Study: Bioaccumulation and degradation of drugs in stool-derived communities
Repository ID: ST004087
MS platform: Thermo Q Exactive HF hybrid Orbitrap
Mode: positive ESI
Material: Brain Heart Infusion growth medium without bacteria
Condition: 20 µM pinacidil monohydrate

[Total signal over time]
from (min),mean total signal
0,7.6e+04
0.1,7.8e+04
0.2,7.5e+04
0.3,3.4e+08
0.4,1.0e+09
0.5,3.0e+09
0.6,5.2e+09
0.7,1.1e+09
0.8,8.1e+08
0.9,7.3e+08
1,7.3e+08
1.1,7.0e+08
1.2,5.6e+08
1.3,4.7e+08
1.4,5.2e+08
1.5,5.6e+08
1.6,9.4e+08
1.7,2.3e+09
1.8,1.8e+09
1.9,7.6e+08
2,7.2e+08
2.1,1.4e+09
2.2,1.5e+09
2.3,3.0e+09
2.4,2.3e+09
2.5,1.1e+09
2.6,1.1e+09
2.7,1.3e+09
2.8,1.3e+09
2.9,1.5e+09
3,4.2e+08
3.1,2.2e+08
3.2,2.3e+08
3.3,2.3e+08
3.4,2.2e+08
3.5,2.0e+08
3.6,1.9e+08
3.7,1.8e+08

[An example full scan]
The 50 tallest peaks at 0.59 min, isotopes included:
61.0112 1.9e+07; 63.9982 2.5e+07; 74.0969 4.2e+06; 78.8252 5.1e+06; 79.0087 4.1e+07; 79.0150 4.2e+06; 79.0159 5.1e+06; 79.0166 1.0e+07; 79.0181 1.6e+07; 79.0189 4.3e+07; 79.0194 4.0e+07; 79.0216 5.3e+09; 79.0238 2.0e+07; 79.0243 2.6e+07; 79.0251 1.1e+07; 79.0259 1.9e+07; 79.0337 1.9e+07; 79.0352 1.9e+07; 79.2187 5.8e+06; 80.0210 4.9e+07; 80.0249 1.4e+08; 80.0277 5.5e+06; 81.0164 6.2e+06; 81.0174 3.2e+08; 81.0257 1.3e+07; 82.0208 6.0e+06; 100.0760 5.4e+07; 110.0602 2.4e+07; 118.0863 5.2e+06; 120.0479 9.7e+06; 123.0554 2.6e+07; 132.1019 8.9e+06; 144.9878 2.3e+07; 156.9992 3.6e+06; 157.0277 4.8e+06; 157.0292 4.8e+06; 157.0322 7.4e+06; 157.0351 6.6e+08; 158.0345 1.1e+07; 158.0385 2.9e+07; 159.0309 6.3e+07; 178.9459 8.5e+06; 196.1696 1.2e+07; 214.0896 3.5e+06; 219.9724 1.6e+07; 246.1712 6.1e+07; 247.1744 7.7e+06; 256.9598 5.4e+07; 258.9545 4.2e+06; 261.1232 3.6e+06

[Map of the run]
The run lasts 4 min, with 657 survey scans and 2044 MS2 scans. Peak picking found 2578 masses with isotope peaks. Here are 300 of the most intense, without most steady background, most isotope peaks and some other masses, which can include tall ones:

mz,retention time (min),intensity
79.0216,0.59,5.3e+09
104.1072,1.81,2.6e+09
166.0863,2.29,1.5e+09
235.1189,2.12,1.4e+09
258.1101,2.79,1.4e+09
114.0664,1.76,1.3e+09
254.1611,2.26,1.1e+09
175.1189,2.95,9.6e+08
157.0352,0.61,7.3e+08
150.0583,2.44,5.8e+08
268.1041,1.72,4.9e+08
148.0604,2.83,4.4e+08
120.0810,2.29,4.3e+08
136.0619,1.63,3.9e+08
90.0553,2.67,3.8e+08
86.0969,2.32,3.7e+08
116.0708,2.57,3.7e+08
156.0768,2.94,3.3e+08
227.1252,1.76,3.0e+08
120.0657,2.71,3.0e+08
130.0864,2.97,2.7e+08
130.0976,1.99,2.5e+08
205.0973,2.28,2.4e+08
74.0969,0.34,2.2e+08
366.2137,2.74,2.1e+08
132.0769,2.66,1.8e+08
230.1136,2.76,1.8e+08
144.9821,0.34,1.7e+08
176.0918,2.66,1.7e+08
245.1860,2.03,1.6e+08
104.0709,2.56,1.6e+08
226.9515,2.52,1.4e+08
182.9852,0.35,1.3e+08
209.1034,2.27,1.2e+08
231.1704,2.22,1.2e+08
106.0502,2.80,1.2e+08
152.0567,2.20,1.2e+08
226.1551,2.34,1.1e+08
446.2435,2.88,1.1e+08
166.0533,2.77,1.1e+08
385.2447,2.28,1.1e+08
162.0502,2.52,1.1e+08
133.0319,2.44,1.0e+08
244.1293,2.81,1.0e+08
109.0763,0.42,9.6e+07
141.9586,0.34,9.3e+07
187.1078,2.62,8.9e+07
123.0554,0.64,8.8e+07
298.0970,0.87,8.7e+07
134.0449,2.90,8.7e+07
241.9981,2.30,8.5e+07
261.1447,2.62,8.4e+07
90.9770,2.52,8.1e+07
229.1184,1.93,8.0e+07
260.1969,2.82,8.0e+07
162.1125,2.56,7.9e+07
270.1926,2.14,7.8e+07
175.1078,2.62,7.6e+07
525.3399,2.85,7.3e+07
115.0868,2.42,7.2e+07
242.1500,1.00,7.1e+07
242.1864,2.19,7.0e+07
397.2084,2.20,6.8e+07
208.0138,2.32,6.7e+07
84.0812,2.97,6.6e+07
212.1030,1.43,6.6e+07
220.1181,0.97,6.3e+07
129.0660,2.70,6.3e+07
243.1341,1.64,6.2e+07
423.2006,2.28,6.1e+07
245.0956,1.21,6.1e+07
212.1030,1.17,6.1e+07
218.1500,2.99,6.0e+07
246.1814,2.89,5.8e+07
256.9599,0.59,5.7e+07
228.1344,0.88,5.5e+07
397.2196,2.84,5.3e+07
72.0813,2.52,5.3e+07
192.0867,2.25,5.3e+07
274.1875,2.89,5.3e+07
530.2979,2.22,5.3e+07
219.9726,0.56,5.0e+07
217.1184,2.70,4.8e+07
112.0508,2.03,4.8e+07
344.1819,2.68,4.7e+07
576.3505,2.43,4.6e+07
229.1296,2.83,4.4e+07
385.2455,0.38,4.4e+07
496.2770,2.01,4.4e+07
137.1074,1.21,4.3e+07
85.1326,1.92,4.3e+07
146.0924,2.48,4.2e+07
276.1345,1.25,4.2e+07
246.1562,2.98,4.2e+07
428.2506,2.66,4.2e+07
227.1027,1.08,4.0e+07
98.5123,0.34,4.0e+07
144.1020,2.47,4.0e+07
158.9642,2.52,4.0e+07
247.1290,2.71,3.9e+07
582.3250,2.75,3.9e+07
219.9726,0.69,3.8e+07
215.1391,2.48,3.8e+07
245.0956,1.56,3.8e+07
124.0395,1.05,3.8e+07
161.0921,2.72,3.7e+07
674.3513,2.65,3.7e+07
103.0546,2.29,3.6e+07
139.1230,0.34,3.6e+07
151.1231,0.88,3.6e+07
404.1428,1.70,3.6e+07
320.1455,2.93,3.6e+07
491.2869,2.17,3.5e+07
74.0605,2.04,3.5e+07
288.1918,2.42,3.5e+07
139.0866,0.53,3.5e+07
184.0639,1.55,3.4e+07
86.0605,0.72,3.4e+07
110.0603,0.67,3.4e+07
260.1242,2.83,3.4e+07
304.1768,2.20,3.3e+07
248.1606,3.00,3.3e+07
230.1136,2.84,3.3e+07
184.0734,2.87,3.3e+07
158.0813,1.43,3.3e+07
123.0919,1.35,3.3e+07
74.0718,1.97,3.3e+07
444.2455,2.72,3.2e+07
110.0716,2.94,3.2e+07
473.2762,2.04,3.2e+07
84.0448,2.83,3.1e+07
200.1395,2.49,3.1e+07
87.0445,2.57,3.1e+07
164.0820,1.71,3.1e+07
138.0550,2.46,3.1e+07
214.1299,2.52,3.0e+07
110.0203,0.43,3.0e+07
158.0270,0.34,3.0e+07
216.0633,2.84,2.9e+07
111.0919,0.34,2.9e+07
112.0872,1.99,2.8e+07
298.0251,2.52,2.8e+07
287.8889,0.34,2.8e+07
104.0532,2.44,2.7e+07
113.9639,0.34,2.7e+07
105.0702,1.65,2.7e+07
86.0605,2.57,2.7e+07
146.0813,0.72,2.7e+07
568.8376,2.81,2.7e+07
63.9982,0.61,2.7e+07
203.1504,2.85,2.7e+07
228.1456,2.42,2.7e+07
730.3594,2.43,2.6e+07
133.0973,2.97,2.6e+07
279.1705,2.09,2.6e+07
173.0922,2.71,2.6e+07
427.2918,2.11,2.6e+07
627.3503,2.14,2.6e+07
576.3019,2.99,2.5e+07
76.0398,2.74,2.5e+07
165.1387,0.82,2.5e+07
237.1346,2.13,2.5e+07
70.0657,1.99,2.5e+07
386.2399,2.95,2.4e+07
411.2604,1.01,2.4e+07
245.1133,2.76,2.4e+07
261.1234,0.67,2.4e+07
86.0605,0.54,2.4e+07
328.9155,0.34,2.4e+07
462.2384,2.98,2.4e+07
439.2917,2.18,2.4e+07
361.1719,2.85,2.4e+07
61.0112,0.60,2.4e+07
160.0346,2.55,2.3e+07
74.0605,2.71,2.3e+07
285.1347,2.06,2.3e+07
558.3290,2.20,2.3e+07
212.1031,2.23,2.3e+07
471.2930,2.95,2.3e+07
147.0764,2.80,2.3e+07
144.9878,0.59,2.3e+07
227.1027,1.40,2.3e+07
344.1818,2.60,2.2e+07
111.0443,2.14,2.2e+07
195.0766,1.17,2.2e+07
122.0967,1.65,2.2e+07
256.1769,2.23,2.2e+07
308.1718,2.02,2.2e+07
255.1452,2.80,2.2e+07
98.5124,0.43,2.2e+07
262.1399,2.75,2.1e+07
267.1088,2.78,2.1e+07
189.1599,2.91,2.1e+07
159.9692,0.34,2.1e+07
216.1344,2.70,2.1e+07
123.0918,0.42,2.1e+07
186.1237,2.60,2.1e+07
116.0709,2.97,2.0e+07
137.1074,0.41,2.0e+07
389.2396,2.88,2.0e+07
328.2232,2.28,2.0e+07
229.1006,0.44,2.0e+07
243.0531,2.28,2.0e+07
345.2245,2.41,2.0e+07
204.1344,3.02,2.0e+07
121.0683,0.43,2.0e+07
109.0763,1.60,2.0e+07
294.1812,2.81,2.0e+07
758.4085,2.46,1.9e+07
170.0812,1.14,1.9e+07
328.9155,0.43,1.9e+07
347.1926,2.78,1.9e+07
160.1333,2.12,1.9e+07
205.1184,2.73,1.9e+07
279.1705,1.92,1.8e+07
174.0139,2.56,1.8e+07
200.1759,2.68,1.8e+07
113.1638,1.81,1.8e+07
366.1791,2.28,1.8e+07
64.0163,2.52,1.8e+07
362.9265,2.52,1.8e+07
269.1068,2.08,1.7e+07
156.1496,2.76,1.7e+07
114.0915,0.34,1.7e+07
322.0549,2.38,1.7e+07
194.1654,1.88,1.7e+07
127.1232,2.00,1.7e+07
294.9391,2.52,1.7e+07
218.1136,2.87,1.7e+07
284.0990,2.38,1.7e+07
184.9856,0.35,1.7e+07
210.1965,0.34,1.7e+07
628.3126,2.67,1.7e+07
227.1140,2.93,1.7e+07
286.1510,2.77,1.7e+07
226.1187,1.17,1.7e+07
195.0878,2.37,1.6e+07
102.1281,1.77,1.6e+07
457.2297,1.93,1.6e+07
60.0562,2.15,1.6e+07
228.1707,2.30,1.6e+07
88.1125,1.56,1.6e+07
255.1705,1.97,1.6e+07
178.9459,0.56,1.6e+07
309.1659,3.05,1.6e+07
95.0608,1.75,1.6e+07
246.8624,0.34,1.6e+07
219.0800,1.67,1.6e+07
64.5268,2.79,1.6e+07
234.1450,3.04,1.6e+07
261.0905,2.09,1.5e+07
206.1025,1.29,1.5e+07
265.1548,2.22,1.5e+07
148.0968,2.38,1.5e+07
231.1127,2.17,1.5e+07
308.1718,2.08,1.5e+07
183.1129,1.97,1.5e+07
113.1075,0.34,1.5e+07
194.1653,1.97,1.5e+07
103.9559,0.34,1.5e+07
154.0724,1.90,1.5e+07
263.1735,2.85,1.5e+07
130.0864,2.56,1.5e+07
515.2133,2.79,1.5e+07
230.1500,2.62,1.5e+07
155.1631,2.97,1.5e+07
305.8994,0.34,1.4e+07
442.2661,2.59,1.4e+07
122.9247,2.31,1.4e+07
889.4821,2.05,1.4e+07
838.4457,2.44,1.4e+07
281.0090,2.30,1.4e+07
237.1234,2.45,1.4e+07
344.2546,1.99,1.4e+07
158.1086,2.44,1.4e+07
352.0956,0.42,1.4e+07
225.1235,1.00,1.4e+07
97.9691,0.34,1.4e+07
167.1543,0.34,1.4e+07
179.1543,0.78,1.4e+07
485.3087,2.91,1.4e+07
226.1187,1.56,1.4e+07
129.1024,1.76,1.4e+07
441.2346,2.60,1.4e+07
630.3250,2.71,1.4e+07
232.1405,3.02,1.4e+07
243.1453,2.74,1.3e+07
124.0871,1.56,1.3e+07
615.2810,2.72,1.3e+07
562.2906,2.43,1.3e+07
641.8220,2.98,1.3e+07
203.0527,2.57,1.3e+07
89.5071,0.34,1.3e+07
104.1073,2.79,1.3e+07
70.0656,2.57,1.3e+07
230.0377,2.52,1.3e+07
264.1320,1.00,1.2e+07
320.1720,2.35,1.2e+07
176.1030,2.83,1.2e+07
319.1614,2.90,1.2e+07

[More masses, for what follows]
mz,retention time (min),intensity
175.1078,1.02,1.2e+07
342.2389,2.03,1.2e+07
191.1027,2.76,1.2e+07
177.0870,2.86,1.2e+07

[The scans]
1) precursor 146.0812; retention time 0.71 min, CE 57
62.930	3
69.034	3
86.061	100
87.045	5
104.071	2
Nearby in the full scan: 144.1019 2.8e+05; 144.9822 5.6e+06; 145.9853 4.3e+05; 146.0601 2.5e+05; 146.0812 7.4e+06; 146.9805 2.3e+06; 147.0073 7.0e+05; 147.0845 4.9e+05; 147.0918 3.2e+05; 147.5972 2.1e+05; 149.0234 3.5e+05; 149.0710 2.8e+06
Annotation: Likely 4-acetamidobutanoate, CC(=O)NCCCC(=O)O (C6H11NO3, [M+H]+). Confidence 0.76.
Peaks:
86.061 = C4H8NO+ (C2H4O2 lost)
87.045 = C4H7O2+ (C2H5NO lost)
Structure candidates for C6H11NO3 [M+H]+, most likely first:
4-acetamidobutanoate, CC(=O)NCCCC(=O)O: 0.76
something else: 0.24

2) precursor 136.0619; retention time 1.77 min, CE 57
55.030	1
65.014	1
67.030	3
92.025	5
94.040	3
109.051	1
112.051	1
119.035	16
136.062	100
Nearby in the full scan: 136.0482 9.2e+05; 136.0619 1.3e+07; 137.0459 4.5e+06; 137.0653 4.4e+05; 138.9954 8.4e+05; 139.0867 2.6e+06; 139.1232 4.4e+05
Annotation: [M+H]+, C5H5N5, Nc1nc[nH]c2ncnc1-2, Adenine [level 2]. (Organoheterocyclic compounds / Imidazopyrimidines).
Peaks:
55.030 = C2H3N2+ (C3H3N3 lost)
65.014 = C3HN2+ (C2H5N3 lost)
67.030 = C3H3N2+ (C2H3N3 lost)
92.025 = C4H2N3+ (CH4N2 lost)
94.040 = C4H4N3+ (CH2N2 lost)
109.051 = C4H5N4+ (HCN lost)
119.035 = C5H3N4+ (NH3 lost)
136.062 = C5H6N5+ (precursor)

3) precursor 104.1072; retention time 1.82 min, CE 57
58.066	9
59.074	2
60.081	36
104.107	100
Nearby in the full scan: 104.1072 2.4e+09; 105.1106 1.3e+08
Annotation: [M]+ of C5H14NO: Choline, C[N+](C)(C)CCO. Confidence 0.93. Likely class: Organonitrogen compounds.
Peaks:
58.066 = C3H8N+ dimethyliminium
60.081 = C3H10N+ protonated trimethylamine
104.107 = C5H14NO+ (precursor)
Structure candidates for C5H14NO [M]+, most likely first:
Choline, C[N+](C)(C)CCO: 0.93
something else: 0.07

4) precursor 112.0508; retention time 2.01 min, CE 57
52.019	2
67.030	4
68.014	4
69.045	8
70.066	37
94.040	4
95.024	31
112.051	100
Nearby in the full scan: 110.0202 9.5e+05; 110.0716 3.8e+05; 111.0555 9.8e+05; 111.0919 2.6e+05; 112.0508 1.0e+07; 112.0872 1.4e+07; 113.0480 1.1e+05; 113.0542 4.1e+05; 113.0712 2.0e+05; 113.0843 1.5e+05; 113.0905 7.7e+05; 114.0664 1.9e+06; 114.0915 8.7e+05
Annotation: Likely Cytosine, N=c1ccnc(O)[nH]1 (C4H5N3O, [M+H]+). Confidence 0.81. Likely class: Diazines. The spectrum may be mixed.
Peaks:
52.019 = C3H2N+ (CH4N2O lost)
67.030 = C3H3N2+ (CH3NO lost)
68.014 = C3H2NO+ (CH4N2 lost)
69.045 = C3H5N2+ (HNCO lost)
94.040 = C4H4N3+ (H2O lost)
95.024 = C4H3N2O+ (NH3 lost)
112.051 = C4H6N3O+ (precursor)
Structure candidates for C4H5N3O [M+H]+, most likely first:
Cytosine, N=c1ccnc(O)[nH]1: 0.81
something else: 0.19

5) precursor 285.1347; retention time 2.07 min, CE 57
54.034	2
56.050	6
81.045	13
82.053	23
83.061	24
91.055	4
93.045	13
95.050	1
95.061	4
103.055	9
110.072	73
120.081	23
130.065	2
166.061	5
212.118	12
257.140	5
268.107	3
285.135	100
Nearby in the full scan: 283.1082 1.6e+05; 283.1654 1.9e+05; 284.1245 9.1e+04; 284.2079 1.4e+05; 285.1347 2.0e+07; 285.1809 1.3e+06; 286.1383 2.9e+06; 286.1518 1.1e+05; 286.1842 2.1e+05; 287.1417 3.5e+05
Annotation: [M+H]+ of C15H16N4O2; a weak lead is CYCLO(-HIS-PHE), O=C1NC(Cc2cnc[nH]2)C(=O)NC1Cc1ccccc1 or something close to it. Confidence 0.70. Likely class: Carboxylic acids and derivatives.
Peaks:
56.050 = C3H6N+
81.045 = C4H5N2+
83.061 = C4H7N2+
91.055 = C7H7+ (C8H10N4O2 lost)
93.045 = C5H5N2+ (C10H12N2O2 lost)
95.061 = C5H7N2+ (C10H10N2O2 lost)
103.055 = C8H7+ (C7H10N4O2 lost)
110.072 = C5H8N3+ (C10H9NO2 lost)
120.081 = C8H10N+ (C7H7N3O2 lost)
166.061 = C7H8N3O2+ (C8H9N lost)
212.118 = C13H14N3+ (C2H3NO2 lost)
257.140 = C14H17N4O+ (CO lost)
285.135 = C15H17N4O2+ (precursor)

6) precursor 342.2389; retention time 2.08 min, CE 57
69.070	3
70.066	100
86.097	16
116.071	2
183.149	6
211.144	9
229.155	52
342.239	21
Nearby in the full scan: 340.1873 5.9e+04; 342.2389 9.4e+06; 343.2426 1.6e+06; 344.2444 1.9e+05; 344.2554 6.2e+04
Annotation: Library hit: diprotin A; C17H31N3O4; [M+H]+; CCC(C)C(N)C(=O)N1CCCC1C(=O)NC(C(=O)O)C(C)CC. No standard was run, so an isomer is possible.
Peaks:
69.070 = C5H9+
70.066 = C4H8N+
86.097 = C5H12N+
116.071 = C5H10NO2+
183.149 = C10H19N2O+ (C7H13NO3 lost)
211.144 = C11H19N2O2+ (C6H13NO2 lost)
229.155 = C11H21N2O3+ (C6H11NO lost)
342.239 = C17H32N3O4+ (precursor)

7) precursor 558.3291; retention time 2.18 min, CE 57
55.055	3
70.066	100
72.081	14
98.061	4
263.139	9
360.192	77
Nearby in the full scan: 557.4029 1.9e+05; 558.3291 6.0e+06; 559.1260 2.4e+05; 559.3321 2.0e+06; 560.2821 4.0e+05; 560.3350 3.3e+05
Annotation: Likely CC(C)C(N)C(=O)NC(C(=O)N1CCCC1C(=O)N1CCCC1C(=O)NC(Cc1ccccc1)C(=O)O)C(C)C or a close isomer (C29H43N5O6, [M+H]+). Confidence 0.77. Likely class: Polypeptides.
Peaks:
70.066 = C4H8N+
72.081 = C4H10N+
263.139 = C14H19N2O3+
360.192 = C19H26N3O4+ (C10H18N2O2 lost)

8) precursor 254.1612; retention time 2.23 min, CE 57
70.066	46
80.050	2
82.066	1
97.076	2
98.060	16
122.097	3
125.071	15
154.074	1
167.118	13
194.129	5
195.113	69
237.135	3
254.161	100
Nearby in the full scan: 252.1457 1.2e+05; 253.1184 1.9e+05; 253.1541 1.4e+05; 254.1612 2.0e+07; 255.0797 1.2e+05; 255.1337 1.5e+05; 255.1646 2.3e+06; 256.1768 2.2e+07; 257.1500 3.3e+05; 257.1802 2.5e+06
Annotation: [M+H]+ of C11H19N5O2; a weak lead is Verpacamide A, NC(N)=NCCCC1NC(=O)C2CCCN2C1=O or something close to it. Confidence 0.65. Likely class: Carboxylic acids and derivatives.
Peaks:
70.066 = C4H8N+ (C7H12N4O2 lost)
98.060 = C5H8NO+ (C6H12N4O lost)
122.097 = C8H12N+ (C3H8N4O2 lost)
125.071 = C6H9N2O+ (C5H11N3O lost)
167.118 = C9H15N2O+ (C2H5N3O lost)
194.129 = C10H16N3O+ (CH4N2O lost)
195.113 = C10H15N2O2+ (CH5N3 lost)
254.161 = C11H20N5O2+ (precursor)

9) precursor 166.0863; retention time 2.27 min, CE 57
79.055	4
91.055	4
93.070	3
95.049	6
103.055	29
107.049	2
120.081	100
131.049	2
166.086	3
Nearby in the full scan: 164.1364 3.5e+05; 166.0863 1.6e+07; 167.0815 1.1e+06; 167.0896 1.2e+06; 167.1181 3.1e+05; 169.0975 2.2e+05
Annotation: Neutral formula C9H11NO2 ([M+H]+); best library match Phenylalanine, SMILES NC(Cc1ccccc1)C(=O)O.
Peaks:
79.055 = C6H7+ (C3H5NO2 lost)
91.055 = C7H7+ benzyl/tropylium
93.070 = C7H9+ (C2H3NO2 lost)
95.049 = C6H7O+ (C3H5NO lost)
103.055 = C8H7+ (CH5NO2 lost)
107.049 = C7H7O+ (C2H5NO lost)
120.081 = C8H10N+ phenylalanine immonium
166.086 = C9H12NO2+ (precursor)

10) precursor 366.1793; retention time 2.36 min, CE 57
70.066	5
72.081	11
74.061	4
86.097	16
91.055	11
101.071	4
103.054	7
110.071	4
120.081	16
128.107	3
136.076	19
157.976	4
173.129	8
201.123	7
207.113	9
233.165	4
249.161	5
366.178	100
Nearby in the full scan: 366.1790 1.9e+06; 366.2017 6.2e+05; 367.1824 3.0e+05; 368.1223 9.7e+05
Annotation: [M+K]+ of C16H29N3O4; a weak lead is Leu-Val-Pro, CC(C)CC(N)C(=O)NC(C(=O)N1CCCC1C(=O)O)C(C)C or something close to it. Confidence 0.51. Likely class: Carboxylic acids and derivatives. This ion alone may not settle the call.
Peaks:
70.066 = C4H8N+
72.081 = C4H10N+
74.061 = C3H8NO+
86.097 = C5H12N+
91.055 = C7H7+
101.071 = C4H9N2O+
103.054 = C8H7+
120.081 = C8H10N+
128.107 = C7H14NO+
136.076 = C8H10NO+
173.129 = C8H17N2O2+ (C8H12KNO2 lost)
201.123 = C9H17N2O3+ (C7H12KNO lost)
207.113 = C11H15N2O2+
366.178 = C16H29KN3O4+ (precursor)

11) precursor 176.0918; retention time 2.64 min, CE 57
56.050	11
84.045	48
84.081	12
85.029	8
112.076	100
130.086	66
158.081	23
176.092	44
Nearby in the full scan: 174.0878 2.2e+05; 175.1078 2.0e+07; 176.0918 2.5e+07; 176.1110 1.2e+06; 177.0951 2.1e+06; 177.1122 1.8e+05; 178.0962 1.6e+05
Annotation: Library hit: CCNC(CCC(=O)O)C(=O)O; C7H13NO4; [M+H]+. Isomers are not excluded.
Peaks:
84.045 = C4H6NO+ (C3H8O3 lost)
84.081 = C5H10N+ (C2H4O4 lost)
85.029 = C4H5O2+ (C3H9NO2 lost)
112.076 = C6H10NO+ (CH2O2 + H2O lost)
130.086 = C6H12NO2+ (CH2O2 lost)
158.081 = C7H12NO3+ (H2O lost)
176.092 = C7H14NO4+ (precursor)

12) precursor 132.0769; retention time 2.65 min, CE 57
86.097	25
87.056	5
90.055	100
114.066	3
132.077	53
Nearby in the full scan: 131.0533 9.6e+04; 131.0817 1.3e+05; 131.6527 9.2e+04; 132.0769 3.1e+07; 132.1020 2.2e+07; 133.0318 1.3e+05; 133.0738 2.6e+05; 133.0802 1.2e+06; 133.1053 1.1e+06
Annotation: Likely Creatine, CN(CC(=O)O)C(=N)N (C4H9N3O2, [M+H]+). Confidence 0.89. Likely class: Carboxylic acids and derivatives.
Peaks:
87.056 = C3H7N2O+ (CH3NO lost)
90.055 = C3H8NO2+ (CH2N2 lost)
132.077 = C4H10N3O2+ (precursor)
Structure candidates for C4H9N3O2 [M+H]+, most likely first:
Creatine, CN(CC(=O)O)C(=N)N: 0.89
something else: 0.11

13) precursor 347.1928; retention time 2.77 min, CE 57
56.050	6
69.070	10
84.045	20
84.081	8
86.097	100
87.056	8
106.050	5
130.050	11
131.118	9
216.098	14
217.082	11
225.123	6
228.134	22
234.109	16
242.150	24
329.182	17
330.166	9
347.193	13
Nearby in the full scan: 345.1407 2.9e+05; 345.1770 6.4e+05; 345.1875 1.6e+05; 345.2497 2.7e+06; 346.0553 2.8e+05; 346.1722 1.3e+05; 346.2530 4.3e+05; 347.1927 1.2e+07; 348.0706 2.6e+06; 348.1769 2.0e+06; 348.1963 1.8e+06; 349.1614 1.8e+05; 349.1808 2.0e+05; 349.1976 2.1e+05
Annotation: [M+H]+ of C14H26N4O6; a weak lead is Ile-Gln-Ser, CCC(C)C(N)C(=O)NC(CCC(N)=O)C(=O)NC(CO)C(=O)O or something close to it. Confidence 0.51. Likely class: Polypeptides.
Peaks:
56.050 = C3H6N+
69.070 = C5H9+
84.045 = C4H6NO+
84.081 = C5H10N+
86.097 = C5H12N+
87.056 = C3H7N2O+
106.050 = C3H8NO3+
130.050 = C5H8NO3+
131.118 = C6H15N2O+
216.098 = C8H14N3O4+ (C6H13NO2 lost)
217.082 = C8H13N2O5+ (C6H14N2O lost)
225.123 = C11H17N2O3+ (C3H10N2O3 lost)
228.134 = C10H18N3O3+ (C4H9NO3 lost)
234.109 = C8H16N3O5+ (C6H11NO lost)
242.150 = C11H20N3O3+ (C3H7NO3 lost)
329.182 = C14H25N4O5+ (H2O lost)
347.193 = C14H27N4O6+ (precursor)
Structure candidates for C14H26N4O6 [M+H]+, most likely first:
Ile-Gln-Ser, CCC(C)C(N)C(=O)NC(CCC(N)=O)C(=O)NC(CO)C(=O)O: 0.20
Leu-Gln-Ser, CC(C)CC(N)C(=O)NC(CCC(N)=O)C(=O)NC(CO)C(=O)O: 0.12
something else: 0.68

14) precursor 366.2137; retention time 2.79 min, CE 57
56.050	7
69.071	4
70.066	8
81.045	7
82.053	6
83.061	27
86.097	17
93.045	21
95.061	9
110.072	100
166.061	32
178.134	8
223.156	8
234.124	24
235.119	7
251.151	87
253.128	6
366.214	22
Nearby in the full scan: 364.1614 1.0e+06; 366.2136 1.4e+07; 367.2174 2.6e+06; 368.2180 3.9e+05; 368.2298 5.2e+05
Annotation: [M+H]+ of C17H27N5O4; a weak lead is CC(C)CC(N)C(=O)NC(Cc1cnc[nH]1)C(=O)N1CCCC1C(=O)O or something close to it. Confidence 0.52.
Peaks:
56.050 = C3H6N+
69.071 = C5H9+
70.066 = C4H8N+
81.045 = C4H5N2+
83.061 = C4H7N2+
86.097 = C5H12N+
93.045 = C5H5N2+
95.061 = C5H7N2+
110.072 = C5H8N3+
166.061 = C7H8N3O2+
178.134 = C10H16N3+ (C7H12N2O4 lost)
223.156 = C11H19N4O+ (C6H9NO3 lost)
234.124 = C12H16N3O2+ (C5H12N2O2 lost)
235.119 = C11H15N4O2+ (C6H13NO2 lost)
251.151 = C12H19N4O2+ (C5H9NO2 lost)
366.214 = C17H28N5O4+ (precursor)
Structure candidates for C17H27N5O4 [M+H]+, most likely first:
CC(C)CC(N)C(=O)NC(Cc1cnc[nH]1)C(=O)N1CCCC1C(=O)O: 0.39
CCC(C)C(N)C(=O)NC(Cc1cnc[nH]1)C(=O)N1CCCC1C(=O)O: 0.17
something else: 0.44

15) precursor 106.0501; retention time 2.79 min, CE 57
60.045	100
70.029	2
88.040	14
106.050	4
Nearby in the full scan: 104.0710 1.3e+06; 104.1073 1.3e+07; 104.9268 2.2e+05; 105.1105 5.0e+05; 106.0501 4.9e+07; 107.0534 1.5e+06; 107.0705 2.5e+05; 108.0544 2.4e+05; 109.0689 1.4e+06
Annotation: [M+H]+ of C3H7NO3: SERINE, NC(CO)C(=O)O. Confidence 0.92.
Peaks:
60.045 = C2H6NO+ (CH2O2 lost)
88.040 = C3H6NO2+ (H2O lost)
106.050 = C3H8NO3+ (precursor)
Structure candidates for C3H7NO3 [M+H]+, most likely first:
SERINE, NC(CO)C(=O)O: 0.92
something else: 0.08

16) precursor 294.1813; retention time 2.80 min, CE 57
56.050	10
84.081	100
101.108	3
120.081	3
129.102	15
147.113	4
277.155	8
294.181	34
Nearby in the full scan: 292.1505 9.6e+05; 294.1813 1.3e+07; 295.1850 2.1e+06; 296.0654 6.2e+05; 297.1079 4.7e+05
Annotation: [M+H]+ of C15H23N3O3; a weak lead is Lysylphenylalanine, NCCCCC(N)C(=O)NC(Cc1ccccc1)C(=O)O or something close to it. Confidence 0.59.
Peaks:
56.050 = C3H6N+
84.081 = C5H10N+
129.102 = C6H13N2O+ (C9H11NO2 lost)
147.113 = C6H15N2O2+ (C9H9NO lost)
277.155 = C15H21N2O3+ (NH3 lost)
294.181 = C15H24N3O3+ (precursor)

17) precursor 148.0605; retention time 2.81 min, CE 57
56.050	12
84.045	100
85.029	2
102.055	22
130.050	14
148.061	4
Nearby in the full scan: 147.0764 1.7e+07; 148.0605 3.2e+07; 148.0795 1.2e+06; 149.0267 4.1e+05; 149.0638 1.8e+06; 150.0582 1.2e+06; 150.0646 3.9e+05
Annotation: Level 2: glutamic acid | C5H9NO4 | [M+H]+ | NC(CCC(=O)O)C(=O)O Isomers are not excluded.
Peaks:
56.050 = C3H6N+ (C2H4O4 lost)
84.045 = C4H6NO+ (CH2O2 + H2O lost)
85.029 = C4H5O2+ (CH5NO2 lost)
102.055 = C4H8NO2+ (CH2O2 lost)
130.050 = C5H8NO3+ (H2O lost)
148.061 = C5H10NO4+ (precursor)

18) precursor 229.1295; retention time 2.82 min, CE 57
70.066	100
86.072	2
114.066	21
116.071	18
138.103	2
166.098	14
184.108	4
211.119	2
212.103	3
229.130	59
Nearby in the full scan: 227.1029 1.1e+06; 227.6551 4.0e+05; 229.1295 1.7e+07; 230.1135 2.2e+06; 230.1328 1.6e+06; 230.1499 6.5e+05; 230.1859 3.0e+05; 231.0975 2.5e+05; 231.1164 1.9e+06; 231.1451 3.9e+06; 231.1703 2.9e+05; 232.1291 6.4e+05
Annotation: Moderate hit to N(delta)-(5-Methyl-4-oxo-2-imidazolin-2-yl)ornithine, CC1N=C(NCCCC(N)C(=O)O)NC1=O; C9H16N4O3 as [M+H]+. The formula is firmer than the structure. Alternative with the same formula: Cc1[nH]c(NCCCC(N)C(=O)O)nc1O. Compound class: Organic acids and derivatives > Carboxylic acids and derivatives.
Peaks:
70.066 = C4H8N+ (C5H9N3O3 lost)
86.072 = C3H8N3+ (C6H9NO3 lost)
114.066 = C4H8N3O+ (C5H9NO2 lost)
116.071 = C5H10NO2+ (C4H7N3O lost)
166.098 = C8H12N3O+ (CH5NO2 lost)
184.108 = C8H14N3O2+ (CH3NO lost)
211.119 = C9H15N4O2+ (H2O lost)
212.103 = C9H14N3O3+ (NH3 lost)
229.130 = C9H17N4O3+ (precursor)

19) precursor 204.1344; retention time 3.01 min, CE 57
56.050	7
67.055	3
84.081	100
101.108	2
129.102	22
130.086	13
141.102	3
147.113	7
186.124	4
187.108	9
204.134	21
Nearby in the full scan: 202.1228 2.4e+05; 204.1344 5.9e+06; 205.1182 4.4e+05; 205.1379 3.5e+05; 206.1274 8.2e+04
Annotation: [M+H]+ of C8H17N3O3; a weak lead is GK dipeptide, NCCCCC(NC(=O)CN)C(=O)O or something close to it. Confidence 0.52.
Peaks:
56.050 = C3H6N+ (C5H12N2O3 lost)
84.081 = C5H10N+ (C3H8N2O3 lost)
129.102 = C6H13N2O+ (C2H5NO2 lost)
130.086 = C6H12NO2+ (C2H6N2O lost)
147.113 = C6H15N2O2+ (C2H3NO lost)
187.108 = C8H15N2O3+ (NH3 lost)
204.134 = C8H18N3O3+ (precursor)

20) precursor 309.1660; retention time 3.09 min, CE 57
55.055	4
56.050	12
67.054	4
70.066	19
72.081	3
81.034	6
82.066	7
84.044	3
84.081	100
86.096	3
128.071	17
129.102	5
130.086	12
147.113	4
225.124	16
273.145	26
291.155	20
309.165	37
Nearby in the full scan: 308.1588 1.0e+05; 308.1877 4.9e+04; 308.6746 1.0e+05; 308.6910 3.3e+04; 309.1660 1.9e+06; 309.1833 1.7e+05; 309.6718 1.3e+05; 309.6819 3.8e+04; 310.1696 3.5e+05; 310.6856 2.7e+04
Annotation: Level 3: C12H24N2O7 | [M+H]+ | fructosyl-lysine or isomer | C(CCNCC(=O)C(O)C(O)C(O)CO)CC(N)C(=O)O.
Peaks:
55.055 = C4H7+
56.050 = C3H6N+
67.054 = C5H7+
70.066 = C4H8N+
81.034 = C5H5O+
82.066 = C5H8N+
84.081 = C5H10N+
128.071 = C6H10NO2+ (C6H15NO5 lost)
130.086 = C6H12NO2+ (C6H13NO5 lost)
147.113 = C6H15N2O2+ (C6H10O5 lost)
225.124 = C11H17N2O3+
273.145 = C12H21N2O5+ (2 H2O lost)
291.155 = C12H23N2O6+ (H2O lost)
309.165 = C12H25N2O7+ (precursor)

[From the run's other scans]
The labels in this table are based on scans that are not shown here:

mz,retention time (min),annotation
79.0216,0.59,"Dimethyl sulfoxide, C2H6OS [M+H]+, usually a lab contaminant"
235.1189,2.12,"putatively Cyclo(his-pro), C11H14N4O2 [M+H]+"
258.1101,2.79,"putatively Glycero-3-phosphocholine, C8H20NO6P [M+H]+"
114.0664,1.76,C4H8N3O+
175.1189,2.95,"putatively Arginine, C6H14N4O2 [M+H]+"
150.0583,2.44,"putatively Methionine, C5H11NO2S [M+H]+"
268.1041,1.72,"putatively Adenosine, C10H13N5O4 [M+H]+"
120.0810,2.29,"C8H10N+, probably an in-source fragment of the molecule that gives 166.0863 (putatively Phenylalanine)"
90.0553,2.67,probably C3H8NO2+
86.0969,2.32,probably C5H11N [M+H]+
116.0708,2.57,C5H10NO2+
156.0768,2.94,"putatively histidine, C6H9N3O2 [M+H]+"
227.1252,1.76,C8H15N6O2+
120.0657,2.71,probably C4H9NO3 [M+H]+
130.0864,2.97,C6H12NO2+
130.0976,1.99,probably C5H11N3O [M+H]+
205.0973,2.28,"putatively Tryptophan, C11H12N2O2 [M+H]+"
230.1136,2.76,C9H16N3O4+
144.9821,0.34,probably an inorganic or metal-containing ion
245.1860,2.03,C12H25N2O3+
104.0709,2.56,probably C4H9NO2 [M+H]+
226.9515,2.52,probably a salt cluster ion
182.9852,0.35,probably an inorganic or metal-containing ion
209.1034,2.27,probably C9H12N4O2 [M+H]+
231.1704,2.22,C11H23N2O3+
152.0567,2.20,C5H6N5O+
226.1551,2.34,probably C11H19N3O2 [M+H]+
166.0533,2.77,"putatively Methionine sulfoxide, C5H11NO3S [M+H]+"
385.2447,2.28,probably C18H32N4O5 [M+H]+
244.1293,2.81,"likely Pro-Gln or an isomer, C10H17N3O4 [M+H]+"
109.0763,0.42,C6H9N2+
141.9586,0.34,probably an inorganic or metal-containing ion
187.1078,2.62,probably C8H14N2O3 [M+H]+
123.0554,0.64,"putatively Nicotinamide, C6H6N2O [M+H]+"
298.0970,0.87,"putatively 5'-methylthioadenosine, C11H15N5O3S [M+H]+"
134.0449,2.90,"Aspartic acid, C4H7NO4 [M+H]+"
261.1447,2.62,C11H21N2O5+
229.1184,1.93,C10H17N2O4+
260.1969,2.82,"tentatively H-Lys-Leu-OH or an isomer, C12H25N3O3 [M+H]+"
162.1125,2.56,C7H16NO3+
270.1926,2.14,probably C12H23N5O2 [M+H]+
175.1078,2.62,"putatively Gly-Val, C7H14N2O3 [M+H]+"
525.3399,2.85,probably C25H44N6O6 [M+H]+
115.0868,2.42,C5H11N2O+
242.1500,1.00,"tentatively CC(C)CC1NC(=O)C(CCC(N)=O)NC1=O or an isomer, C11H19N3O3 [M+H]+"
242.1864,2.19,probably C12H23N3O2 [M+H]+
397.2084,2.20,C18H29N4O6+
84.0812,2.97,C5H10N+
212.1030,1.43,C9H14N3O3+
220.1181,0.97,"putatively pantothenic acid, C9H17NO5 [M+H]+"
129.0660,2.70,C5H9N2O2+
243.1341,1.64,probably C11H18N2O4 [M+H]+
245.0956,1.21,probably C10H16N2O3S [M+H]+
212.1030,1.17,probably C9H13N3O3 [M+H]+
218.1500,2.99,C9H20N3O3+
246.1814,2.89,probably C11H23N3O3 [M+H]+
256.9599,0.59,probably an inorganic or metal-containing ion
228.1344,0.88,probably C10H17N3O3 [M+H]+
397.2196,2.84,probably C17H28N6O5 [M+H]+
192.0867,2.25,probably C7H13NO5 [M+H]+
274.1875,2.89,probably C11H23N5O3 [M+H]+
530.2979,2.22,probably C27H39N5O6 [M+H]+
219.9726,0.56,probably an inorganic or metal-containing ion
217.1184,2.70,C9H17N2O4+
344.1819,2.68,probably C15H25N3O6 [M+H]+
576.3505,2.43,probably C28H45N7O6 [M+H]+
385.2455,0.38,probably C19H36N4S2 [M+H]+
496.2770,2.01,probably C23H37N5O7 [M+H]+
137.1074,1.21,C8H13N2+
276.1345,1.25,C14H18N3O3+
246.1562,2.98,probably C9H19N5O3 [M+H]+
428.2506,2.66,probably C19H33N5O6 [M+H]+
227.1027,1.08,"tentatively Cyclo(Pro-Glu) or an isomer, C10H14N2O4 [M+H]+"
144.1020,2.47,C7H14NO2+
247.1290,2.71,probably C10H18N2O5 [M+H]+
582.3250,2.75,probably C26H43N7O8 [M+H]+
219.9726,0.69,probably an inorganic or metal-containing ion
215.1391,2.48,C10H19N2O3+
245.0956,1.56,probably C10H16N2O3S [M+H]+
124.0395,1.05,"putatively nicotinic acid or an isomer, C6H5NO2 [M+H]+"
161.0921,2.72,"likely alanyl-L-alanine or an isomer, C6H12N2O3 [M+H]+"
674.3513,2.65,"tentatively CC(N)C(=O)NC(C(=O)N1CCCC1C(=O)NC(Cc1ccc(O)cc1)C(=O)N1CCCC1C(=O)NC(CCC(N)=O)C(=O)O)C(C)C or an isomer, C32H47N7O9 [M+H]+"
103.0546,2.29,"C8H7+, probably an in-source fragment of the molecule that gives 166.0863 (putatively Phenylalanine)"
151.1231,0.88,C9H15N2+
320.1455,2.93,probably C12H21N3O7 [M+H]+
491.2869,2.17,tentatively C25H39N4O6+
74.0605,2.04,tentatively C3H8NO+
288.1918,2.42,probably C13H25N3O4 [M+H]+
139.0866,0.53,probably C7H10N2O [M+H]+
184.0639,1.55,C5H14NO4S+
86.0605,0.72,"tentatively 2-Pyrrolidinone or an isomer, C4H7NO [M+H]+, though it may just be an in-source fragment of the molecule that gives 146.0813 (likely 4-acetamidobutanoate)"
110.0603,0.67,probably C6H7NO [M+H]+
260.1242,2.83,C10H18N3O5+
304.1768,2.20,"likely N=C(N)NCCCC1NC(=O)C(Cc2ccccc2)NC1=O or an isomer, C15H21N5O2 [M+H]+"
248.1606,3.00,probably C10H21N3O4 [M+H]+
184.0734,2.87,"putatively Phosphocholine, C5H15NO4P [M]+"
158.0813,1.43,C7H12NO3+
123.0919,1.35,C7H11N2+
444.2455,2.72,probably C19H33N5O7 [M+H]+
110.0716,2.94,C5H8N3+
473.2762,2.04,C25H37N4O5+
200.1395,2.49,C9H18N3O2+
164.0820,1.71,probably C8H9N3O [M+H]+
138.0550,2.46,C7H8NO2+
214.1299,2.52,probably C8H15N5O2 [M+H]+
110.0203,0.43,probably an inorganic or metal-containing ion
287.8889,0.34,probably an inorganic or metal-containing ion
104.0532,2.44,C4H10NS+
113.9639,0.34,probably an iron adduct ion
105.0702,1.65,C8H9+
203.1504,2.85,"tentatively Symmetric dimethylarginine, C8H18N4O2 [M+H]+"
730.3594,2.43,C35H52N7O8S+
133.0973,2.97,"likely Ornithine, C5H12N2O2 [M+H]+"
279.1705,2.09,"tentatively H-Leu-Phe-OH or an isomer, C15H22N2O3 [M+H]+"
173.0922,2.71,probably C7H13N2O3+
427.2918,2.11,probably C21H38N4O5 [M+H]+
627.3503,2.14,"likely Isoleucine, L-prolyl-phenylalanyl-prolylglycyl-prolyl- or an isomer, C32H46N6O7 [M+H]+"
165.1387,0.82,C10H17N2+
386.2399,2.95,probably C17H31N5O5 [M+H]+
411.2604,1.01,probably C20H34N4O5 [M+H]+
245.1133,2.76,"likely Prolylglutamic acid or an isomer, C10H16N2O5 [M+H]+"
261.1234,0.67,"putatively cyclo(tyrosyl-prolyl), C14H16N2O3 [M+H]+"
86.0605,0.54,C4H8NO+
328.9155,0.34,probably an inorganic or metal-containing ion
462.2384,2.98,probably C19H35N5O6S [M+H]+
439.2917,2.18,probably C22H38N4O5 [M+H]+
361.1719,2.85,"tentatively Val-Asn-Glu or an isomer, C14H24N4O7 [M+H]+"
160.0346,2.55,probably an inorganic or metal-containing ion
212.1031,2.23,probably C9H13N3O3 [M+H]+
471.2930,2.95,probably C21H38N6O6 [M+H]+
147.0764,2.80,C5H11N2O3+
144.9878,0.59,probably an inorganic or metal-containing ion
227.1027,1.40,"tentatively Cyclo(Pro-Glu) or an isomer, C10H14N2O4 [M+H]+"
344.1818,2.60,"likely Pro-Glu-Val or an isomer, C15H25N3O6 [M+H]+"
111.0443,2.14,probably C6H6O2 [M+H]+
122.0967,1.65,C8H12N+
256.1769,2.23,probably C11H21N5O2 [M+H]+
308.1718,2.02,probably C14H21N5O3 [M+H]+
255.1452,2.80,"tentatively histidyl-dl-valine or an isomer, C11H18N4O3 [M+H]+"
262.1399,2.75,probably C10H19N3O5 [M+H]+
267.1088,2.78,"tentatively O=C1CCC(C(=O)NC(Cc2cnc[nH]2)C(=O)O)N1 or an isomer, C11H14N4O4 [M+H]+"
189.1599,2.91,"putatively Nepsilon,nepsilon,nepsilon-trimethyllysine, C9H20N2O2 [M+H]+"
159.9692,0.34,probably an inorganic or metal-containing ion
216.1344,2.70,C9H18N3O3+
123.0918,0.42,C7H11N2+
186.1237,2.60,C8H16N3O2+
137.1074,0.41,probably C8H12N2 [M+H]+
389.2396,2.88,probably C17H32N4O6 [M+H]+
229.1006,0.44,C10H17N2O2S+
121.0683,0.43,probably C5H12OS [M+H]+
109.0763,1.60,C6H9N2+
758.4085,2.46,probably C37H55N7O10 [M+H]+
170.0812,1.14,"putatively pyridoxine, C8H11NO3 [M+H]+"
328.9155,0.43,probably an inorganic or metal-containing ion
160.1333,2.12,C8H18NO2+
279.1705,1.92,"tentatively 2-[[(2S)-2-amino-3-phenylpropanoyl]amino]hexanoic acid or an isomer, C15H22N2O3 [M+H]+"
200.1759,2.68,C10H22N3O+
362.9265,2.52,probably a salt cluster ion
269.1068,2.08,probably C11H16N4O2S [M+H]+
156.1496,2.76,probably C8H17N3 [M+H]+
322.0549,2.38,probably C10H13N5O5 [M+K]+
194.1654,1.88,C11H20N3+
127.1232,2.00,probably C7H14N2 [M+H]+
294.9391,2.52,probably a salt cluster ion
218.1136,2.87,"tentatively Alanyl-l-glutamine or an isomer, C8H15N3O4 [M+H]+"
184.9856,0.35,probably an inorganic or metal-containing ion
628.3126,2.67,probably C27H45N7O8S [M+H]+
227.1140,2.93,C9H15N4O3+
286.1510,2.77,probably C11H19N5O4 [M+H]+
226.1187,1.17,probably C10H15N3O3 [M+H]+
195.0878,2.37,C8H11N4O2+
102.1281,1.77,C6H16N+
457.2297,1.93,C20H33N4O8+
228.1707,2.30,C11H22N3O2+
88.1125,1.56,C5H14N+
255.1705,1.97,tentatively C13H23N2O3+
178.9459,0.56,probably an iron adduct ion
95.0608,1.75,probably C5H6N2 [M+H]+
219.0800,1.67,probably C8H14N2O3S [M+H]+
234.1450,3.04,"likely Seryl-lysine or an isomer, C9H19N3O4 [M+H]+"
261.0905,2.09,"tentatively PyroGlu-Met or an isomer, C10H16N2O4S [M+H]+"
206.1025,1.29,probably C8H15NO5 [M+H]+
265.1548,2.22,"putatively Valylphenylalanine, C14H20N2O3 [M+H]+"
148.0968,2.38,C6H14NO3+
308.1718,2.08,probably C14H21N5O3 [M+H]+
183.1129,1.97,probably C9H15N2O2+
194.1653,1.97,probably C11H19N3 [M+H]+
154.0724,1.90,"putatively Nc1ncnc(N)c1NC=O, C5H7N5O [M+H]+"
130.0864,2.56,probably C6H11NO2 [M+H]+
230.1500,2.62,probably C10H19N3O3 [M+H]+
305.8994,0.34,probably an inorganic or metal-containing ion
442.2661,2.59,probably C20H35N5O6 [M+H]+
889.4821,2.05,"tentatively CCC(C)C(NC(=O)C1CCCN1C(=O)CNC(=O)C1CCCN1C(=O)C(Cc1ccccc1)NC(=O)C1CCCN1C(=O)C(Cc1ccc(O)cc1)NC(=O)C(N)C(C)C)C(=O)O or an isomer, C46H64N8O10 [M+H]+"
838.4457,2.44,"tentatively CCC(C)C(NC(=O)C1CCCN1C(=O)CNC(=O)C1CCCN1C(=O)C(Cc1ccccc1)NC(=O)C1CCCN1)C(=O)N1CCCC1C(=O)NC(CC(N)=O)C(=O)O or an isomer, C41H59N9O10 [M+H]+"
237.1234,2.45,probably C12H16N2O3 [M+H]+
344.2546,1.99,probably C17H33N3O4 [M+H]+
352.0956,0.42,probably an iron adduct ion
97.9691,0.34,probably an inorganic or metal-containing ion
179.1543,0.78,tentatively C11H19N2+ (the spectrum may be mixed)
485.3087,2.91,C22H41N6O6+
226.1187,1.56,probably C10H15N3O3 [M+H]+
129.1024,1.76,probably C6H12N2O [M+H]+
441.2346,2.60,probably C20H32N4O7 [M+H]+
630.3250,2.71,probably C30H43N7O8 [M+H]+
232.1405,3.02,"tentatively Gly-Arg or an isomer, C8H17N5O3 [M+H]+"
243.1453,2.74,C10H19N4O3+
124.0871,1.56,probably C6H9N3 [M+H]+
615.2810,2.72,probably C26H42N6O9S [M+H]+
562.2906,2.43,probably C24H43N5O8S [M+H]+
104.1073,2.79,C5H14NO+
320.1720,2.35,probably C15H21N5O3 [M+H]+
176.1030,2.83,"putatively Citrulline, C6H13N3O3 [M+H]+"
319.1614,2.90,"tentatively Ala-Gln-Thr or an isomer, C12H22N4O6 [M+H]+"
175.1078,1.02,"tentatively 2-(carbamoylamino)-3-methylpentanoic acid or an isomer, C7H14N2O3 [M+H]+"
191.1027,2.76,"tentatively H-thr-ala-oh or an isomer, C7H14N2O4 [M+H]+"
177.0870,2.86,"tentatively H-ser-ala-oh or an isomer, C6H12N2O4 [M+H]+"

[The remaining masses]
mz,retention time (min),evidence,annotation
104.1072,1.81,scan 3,"Choline, C5H14NO [M]+"
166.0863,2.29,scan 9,"putatively Phenylalanine, C9H11NO2 [M+H]+"
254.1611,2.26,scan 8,"tentatively Verpacamide A or an isomer, C11H19N5O2 [M+H]+"
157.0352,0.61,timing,"probably [2M+H]+ of the molecule that gives 79.0216 (Dimethyl sulfoxide), usually a lab contaminant"
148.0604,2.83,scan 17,"putatively glutamic acid, C5H9NO4 [M+H]+"
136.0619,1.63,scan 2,"putatively Adenine, C5H5N5 [M+H]+"
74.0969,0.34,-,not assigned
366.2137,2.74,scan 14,"tentatively CC(C)CC(N)C(=O)NC(Cc1cnc[nH]1)C(=O)N1CCCC1C(=O)O or an isomer, C17H27N5O4 [M+H]+"
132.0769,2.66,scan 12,"likely Creatine, C4H9N3O2 [M+H]+"
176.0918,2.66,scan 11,"putatively CCNC(CCC(=O)O)C(=O)O, C7H13NO4 [M+H]+"
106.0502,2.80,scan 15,"SERINE, C3H7NO3 [M+H]+"
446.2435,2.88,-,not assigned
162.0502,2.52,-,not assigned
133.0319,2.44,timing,probably [M+H-NH3]+ of the molecule that gives 150.0583 (putatively Methionine)
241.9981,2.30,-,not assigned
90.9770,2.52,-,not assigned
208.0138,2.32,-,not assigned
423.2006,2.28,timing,probably [M+K]+ of the molecule that gives 385.2447 (C18H32N4O5)
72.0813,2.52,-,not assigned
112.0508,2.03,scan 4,"likely Cytosine, C4H5N3O [M+H]+ (the spectrum may be mixed)"
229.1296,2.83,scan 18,"tentatively N(delta)-(5-Methyl-4-oxo-2-imidazolin-2-yl)ornithine or an isomer, C9H16N4O3 [M+H]+"
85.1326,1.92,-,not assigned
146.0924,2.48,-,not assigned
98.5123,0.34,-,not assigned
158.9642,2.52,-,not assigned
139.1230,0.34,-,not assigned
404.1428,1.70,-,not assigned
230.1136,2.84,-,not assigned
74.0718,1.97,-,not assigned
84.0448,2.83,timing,probably an in-source fragment of the molecule that gives 148.0604 (putatively glutamic acid)
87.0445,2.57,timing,probably [M+H-NH3]+ of the molecule that gives 104.0709 (C4H9NO2)
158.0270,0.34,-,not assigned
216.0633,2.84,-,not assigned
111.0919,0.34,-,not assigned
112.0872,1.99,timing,probably [M+H-H2O]+ of the molecule that gives 130.0976 (C5H11N3O)
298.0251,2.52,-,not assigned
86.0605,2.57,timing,probably [M+H-H2O]+ of the molecule that gives 104.0709 (C4H9NO2)
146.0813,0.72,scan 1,"likely 4-acetamidobutanoate, C6H11NO3 [M+H]+"
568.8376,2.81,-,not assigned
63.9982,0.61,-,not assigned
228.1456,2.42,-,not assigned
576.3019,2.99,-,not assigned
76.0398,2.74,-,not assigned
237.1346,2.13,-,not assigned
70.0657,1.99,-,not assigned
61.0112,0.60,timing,"probably [M+H-H2O]+ of the molecule that gives 79.0216 (Dimethyl sulfoxide), usually a lab contaminant"
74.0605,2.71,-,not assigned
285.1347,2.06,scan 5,"tentatively CYCLO(-HIS-PHE) or an isomer, C15H16N4O2 [M+H]+"
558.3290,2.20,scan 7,"likely CC(C)C(N)C(=O)NC(C(=O)N1CCCC1C(=O)N1CCCC1C(=O)NC(Cc1ccccc1)C(=O)O)C(C)C or an isomer, C29H43N5O6 [M+H]+"
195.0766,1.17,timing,probably [M+H-NH3]+ of the molecule that gives 212.1030 (C9H13N3O3)
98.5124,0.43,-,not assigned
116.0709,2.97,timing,probably [M+H-NH3]+ of the molecule that gives 133.0973 (likely Ornithine)
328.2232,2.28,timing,probably [M+H]+ of the molecule that gives 366.1791 (tentatively Leu-Val-Pro or an isomer)
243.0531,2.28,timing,probably [M+K]+ of the molecule that gives 205.0973 (putatively Tryptophan)
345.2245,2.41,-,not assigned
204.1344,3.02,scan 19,"tentatively GK dipeptide or an isomer, C8H17N3O3 [M+H]+"
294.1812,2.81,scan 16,"tentatively Lysylphenylalanine or an isomer, C15H23N3O3 [M+H]+"
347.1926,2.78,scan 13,"tentatively Ile-Gln-Ser or an isomer, C14H26N4O6 [M+H]+"
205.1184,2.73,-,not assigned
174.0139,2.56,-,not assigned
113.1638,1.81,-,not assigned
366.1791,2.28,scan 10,"tentatively Leu-Val-Pro or an isomer, C16H29N3O4 [M+K]+"
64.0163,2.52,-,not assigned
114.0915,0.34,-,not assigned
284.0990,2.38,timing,probably [M+H]+ of the molecule that gives 322.0549 (C10H13N5O5)
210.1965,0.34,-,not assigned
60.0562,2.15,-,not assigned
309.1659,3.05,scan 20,"tentatively fructosyl-lysine or an isomer, C12H24N2O7 [M+H]+"
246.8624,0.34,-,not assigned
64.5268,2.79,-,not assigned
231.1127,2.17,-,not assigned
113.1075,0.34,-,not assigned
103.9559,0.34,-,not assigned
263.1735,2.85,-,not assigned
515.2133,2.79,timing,probably [2M+H]+ of the molecule that gives 258.1101 (putatively Glycero-3-phosphocholine)
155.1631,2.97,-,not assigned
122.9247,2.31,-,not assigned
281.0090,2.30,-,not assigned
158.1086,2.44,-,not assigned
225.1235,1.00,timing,probably [M+H-NH3]+ of the molecule that gives 242.1500 (tentatively CC(C)CC1NC(=O)C(CCC(N)=O)NC1=O or an isomer)
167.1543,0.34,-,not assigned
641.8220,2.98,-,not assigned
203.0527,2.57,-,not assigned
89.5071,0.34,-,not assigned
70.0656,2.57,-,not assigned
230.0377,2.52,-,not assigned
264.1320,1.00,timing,probably [M+Na]+ of the molecule that gives 242.1500 (tentatively CC(C)CC1NC(=O)C(CCC(N)=O)NC1=O or an isomer)
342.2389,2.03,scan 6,"putatively diprotin A or an isomer, C17H31N3O4 [M+H]+"

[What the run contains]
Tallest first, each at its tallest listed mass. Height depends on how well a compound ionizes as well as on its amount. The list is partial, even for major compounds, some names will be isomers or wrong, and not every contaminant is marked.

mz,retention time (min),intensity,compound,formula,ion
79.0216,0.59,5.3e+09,"Dimethyl sulfoxide, usually a lab contaminant",C2H6OS,[M+H]+
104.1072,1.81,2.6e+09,Choline,C5H14NO,[M]+
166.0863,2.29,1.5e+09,putatively Phenylalanine,C9H11NO2,[M+H]+
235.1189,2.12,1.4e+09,putatively Cyclo(his-pro),C11H14N4O2,[M+H]+
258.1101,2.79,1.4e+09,putatively Glycero-3-phosphocholine,C8H20NO6P,[M+H]+
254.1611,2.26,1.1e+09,tentatively Verpacamide A or an isomer,C11H19N5O2,[M+H]+
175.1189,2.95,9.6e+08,putatively Arginine,C6H14N4O2,[M+H]+
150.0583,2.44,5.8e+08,putatively Methionine,C5H11NO2S,[M+H]+
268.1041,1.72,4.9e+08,putatively Adenosine,C10H13N5O4,[M+H]+
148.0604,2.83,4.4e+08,putatively glutamic acid,C5H9NO4,[M+H]+
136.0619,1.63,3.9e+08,putatively Adenine,C5H5N5,[M+H]+
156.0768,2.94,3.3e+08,putatively histidine,C6H9N3O2,[M+H]+
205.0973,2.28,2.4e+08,putatively Tryptophan,C11H12N2O2,[M+H]+
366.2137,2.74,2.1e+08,tentatively CC(C)CC(N)C(=O)NC(Cc1cnc[nH]1)C(=O)N1CCCC1C(=O)O or an isomer,C17H27N5O4,[M+H]+
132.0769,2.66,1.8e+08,likely Creatine,C4H9N3O2,[M+H]+
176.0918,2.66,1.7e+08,putatively CCNC(CCC(=O)O)C(=O)O,C7H13NO4,[M+H]+
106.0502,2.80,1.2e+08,SERINE,C3H7NO3,[M+H]+
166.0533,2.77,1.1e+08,putatively Methionine sulfoxide,C5H11NO3S,[M+H]+
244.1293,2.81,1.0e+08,likely Pro-Gln or an isomer,C10H17N3O4,[M+H]+
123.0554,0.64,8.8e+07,putatively Nicotinamide,C6H6N2O,[M+H]+
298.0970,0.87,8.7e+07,putatively 5'-methylthioadenosine,C11H15N5O3S,[M+H]+
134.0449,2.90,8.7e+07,Aspartic acid,C4H7NO4,[M+H]+
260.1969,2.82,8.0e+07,tentatively H-Lys-Leu-OH or an isomer,C12H25N3O3,[M+H]+
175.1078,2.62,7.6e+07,putatively Gly-Val,C7H14N2O3,[M+H]+
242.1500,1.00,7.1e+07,tentatively CC(C)CC1NC(=O)C(CCC(N)=O)NC1=O or an isomer,C11H19N3O3,[M+H]+
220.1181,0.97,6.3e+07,putatively pantothenic acid,C9H17NO5,[M+H]+
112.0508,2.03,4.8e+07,likely Cytosine (the spectrum may be mixed),C4H5N3O,[M+H]+
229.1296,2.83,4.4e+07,tentatively N(delta)-(5-Methyl-4-oxo-2-imidazolin-2-yl)ornithine or an isomer,C9H16N4O3,[M+H]+
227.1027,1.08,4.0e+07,tentatively Cyclo(Pro-Glu) or an isomer,C10H14N2O4,[M+H]+
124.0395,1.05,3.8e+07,putatively nicotinic acid or an isomer,C6H5NO2,[M+H]+
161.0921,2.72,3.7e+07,likely alanyl-L-alanine or an isomer,C6H12N2O3,[M+H]+
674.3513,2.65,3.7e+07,tentatively CC(N)C(=O)NC(C(=O)N1CCCC1C(=O)NC(Cc1ccc(O)cc1)C(=O)N1CCCC1C(=O)NC(CCC(N)=O)C(=O)O)C(C)C or an isomer,C32H47N7O9,[M+H]+
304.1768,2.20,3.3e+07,likely N=C(N)NCCCC1NC(=O)C(Cc2ccccc2)NC1=O or an isomer,C15H21N5O2,[M+H]+
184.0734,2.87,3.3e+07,putatively Phosphocholine,C5H15NO4P,[M]+
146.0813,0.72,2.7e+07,likely 4-acetamidobutanoate,C6H11NO3,[M+H]+
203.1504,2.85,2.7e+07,tentatively Symmetric dimethylarginine,C8H18N4O2,[M+H]+
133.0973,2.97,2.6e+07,likely Ornithine,C5H12N2O2,[M+H]+
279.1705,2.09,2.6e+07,tentatively H-Leu-Phe-OH or an isomer,C15H22N2O3,[M+H]+
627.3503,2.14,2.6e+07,"likely Isoleucine, L-prolyl-phenylalanyl-prolylglycyl-prolyl- or an isomer",C32H46N6O7,[M+H]+
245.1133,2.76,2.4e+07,likely Prolylglutamic acid or an isomer,C10H16N2O5,[M+H]+
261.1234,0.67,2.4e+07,putatively cyclo(tyrosyl-prolyl),C14H16N2O3,[M+H]+
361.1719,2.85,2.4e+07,tentatively Val-Asn-Glu or an isomer,C14H24N4O7,[M+H]+
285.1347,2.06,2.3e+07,tentatively CYCLO(-HIS-PHE) or an isomer,C15H16N4O2,[M+H]+
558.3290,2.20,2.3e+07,likely CC(C)C(N)C(=O)NC(C(=O)N1CCCC1C(=O)N1CCCC1C(=O)NC(Cc1ccccc1)C(=O)O)C(C)C or an isomer,C29H43N5O6,[M+H]+
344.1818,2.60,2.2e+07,likely Pro-Glu-Val or an isomer,C15H25N3O6,[M+H]+
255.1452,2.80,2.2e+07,tentatively histidyl-dl-valine or an isomer,C11H18N4O3,[M+H]+
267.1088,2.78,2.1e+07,tentatively O=C1CCC(C(=O)NC(Cc2cnc[nH]2)C(=O)O)N1 or an isomer,C11H14N4O4,[M+H]+
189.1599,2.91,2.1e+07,"putatively Nepsilon,nepsilon,nepsilon-trimethyllysine",C9H20N2O2,[M+H]+
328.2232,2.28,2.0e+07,tentatively Leu-Val-Pro or an isomer,C16H29N3O4,probably [M+H]+
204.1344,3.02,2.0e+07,tentatively GK dipeptide or an isomer,C8H17N3O3,[M+H]+
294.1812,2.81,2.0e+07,tentatively Lysylphenylalanine or an isomer,C15H23N3O3,[M+H]+
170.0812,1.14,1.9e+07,putatively pyridoxine,C8H11NO3,[M+H]+
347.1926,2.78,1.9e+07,tentatively Ile-Gln-Ser or an isomer,C14H26N4O6,[M+H]+
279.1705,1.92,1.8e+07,tentatively 2-[[(2S)-2-amino-3-phenylpropanoyl]amino]hexanoic acid or an isomer,C15H22N2O3,[M+H]+
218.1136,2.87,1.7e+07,tentatively Alanyl-l-glutamine or an isomer,C8H15N3O4,[M+H]+
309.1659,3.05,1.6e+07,tentatively fructosyl-lysine or an isomer,C12H24N2O7,[M+H]+
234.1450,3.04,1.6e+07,likely Seryl-lysine or an isomer,C9H19N3O4,[M+H]+
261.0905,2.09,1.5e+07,tentatively PyroGlu-Met or an isomer,C10H16N2O4S,[M+H]+
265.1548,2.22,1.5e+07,putatively Valylphenylalanine,C14H20N2O3,[M+H]+
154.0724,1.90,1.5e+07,putatively Nc1ncnc(N)c1NC=O,C5H7N5O,[M+H]+
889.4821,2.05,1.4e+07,tentatively CCC(C)C(NC(=O)C1CCCN1C(=O)CNC(=O)C1CCCN1C(=O)C(Cc1ccccc1)NC(=O)C1CCCN1C(=O)C(Cc1ccc(O)cc1)NC(=O)C(N)C(C)C)C(=O)O or an isomer,C46H64N8O10,[M+H]+
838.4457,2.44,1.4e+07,tentatively CCC(C)C(NC(=O)C1CCCN1C(=O)CNC(=O)C1CCCN1C(=O)C(Cc1ccccc1)NC(=O)C1CCCN1)C(=O)N1CCCC1C(=O)NC(CC(N)=O)C(=O)O or an isomer,C41H59N9O10,[M+H]+
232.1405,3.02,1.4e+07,tentatively Gly-Arg or an isomer,C8H17N5O3,[M+H]+
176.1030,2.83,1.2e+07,putatively Citrulline,C6H13N3O3,[M+H]+
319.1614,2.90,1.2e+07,tentatively Ala-Gln-Thr or an isomer,C12H22N4O6,[M+H]+
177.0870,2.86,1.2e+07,tentatively H-ser-ala-oh or an isomer,C6H12N2O4,[M+H]+
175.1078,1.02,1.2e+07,tentatively 2-(carbamoylamino)-3-methylpentanoic acid or an isomer,C7H14N2O3,[M+H]+
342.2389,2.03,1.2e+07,putatively diprotin A or an isomer,C17H31N3O4,[M+H]+
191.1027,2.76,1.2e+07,tentatively H-thr-ala-oh or an isomer,C7H14N2O4,[M+H]+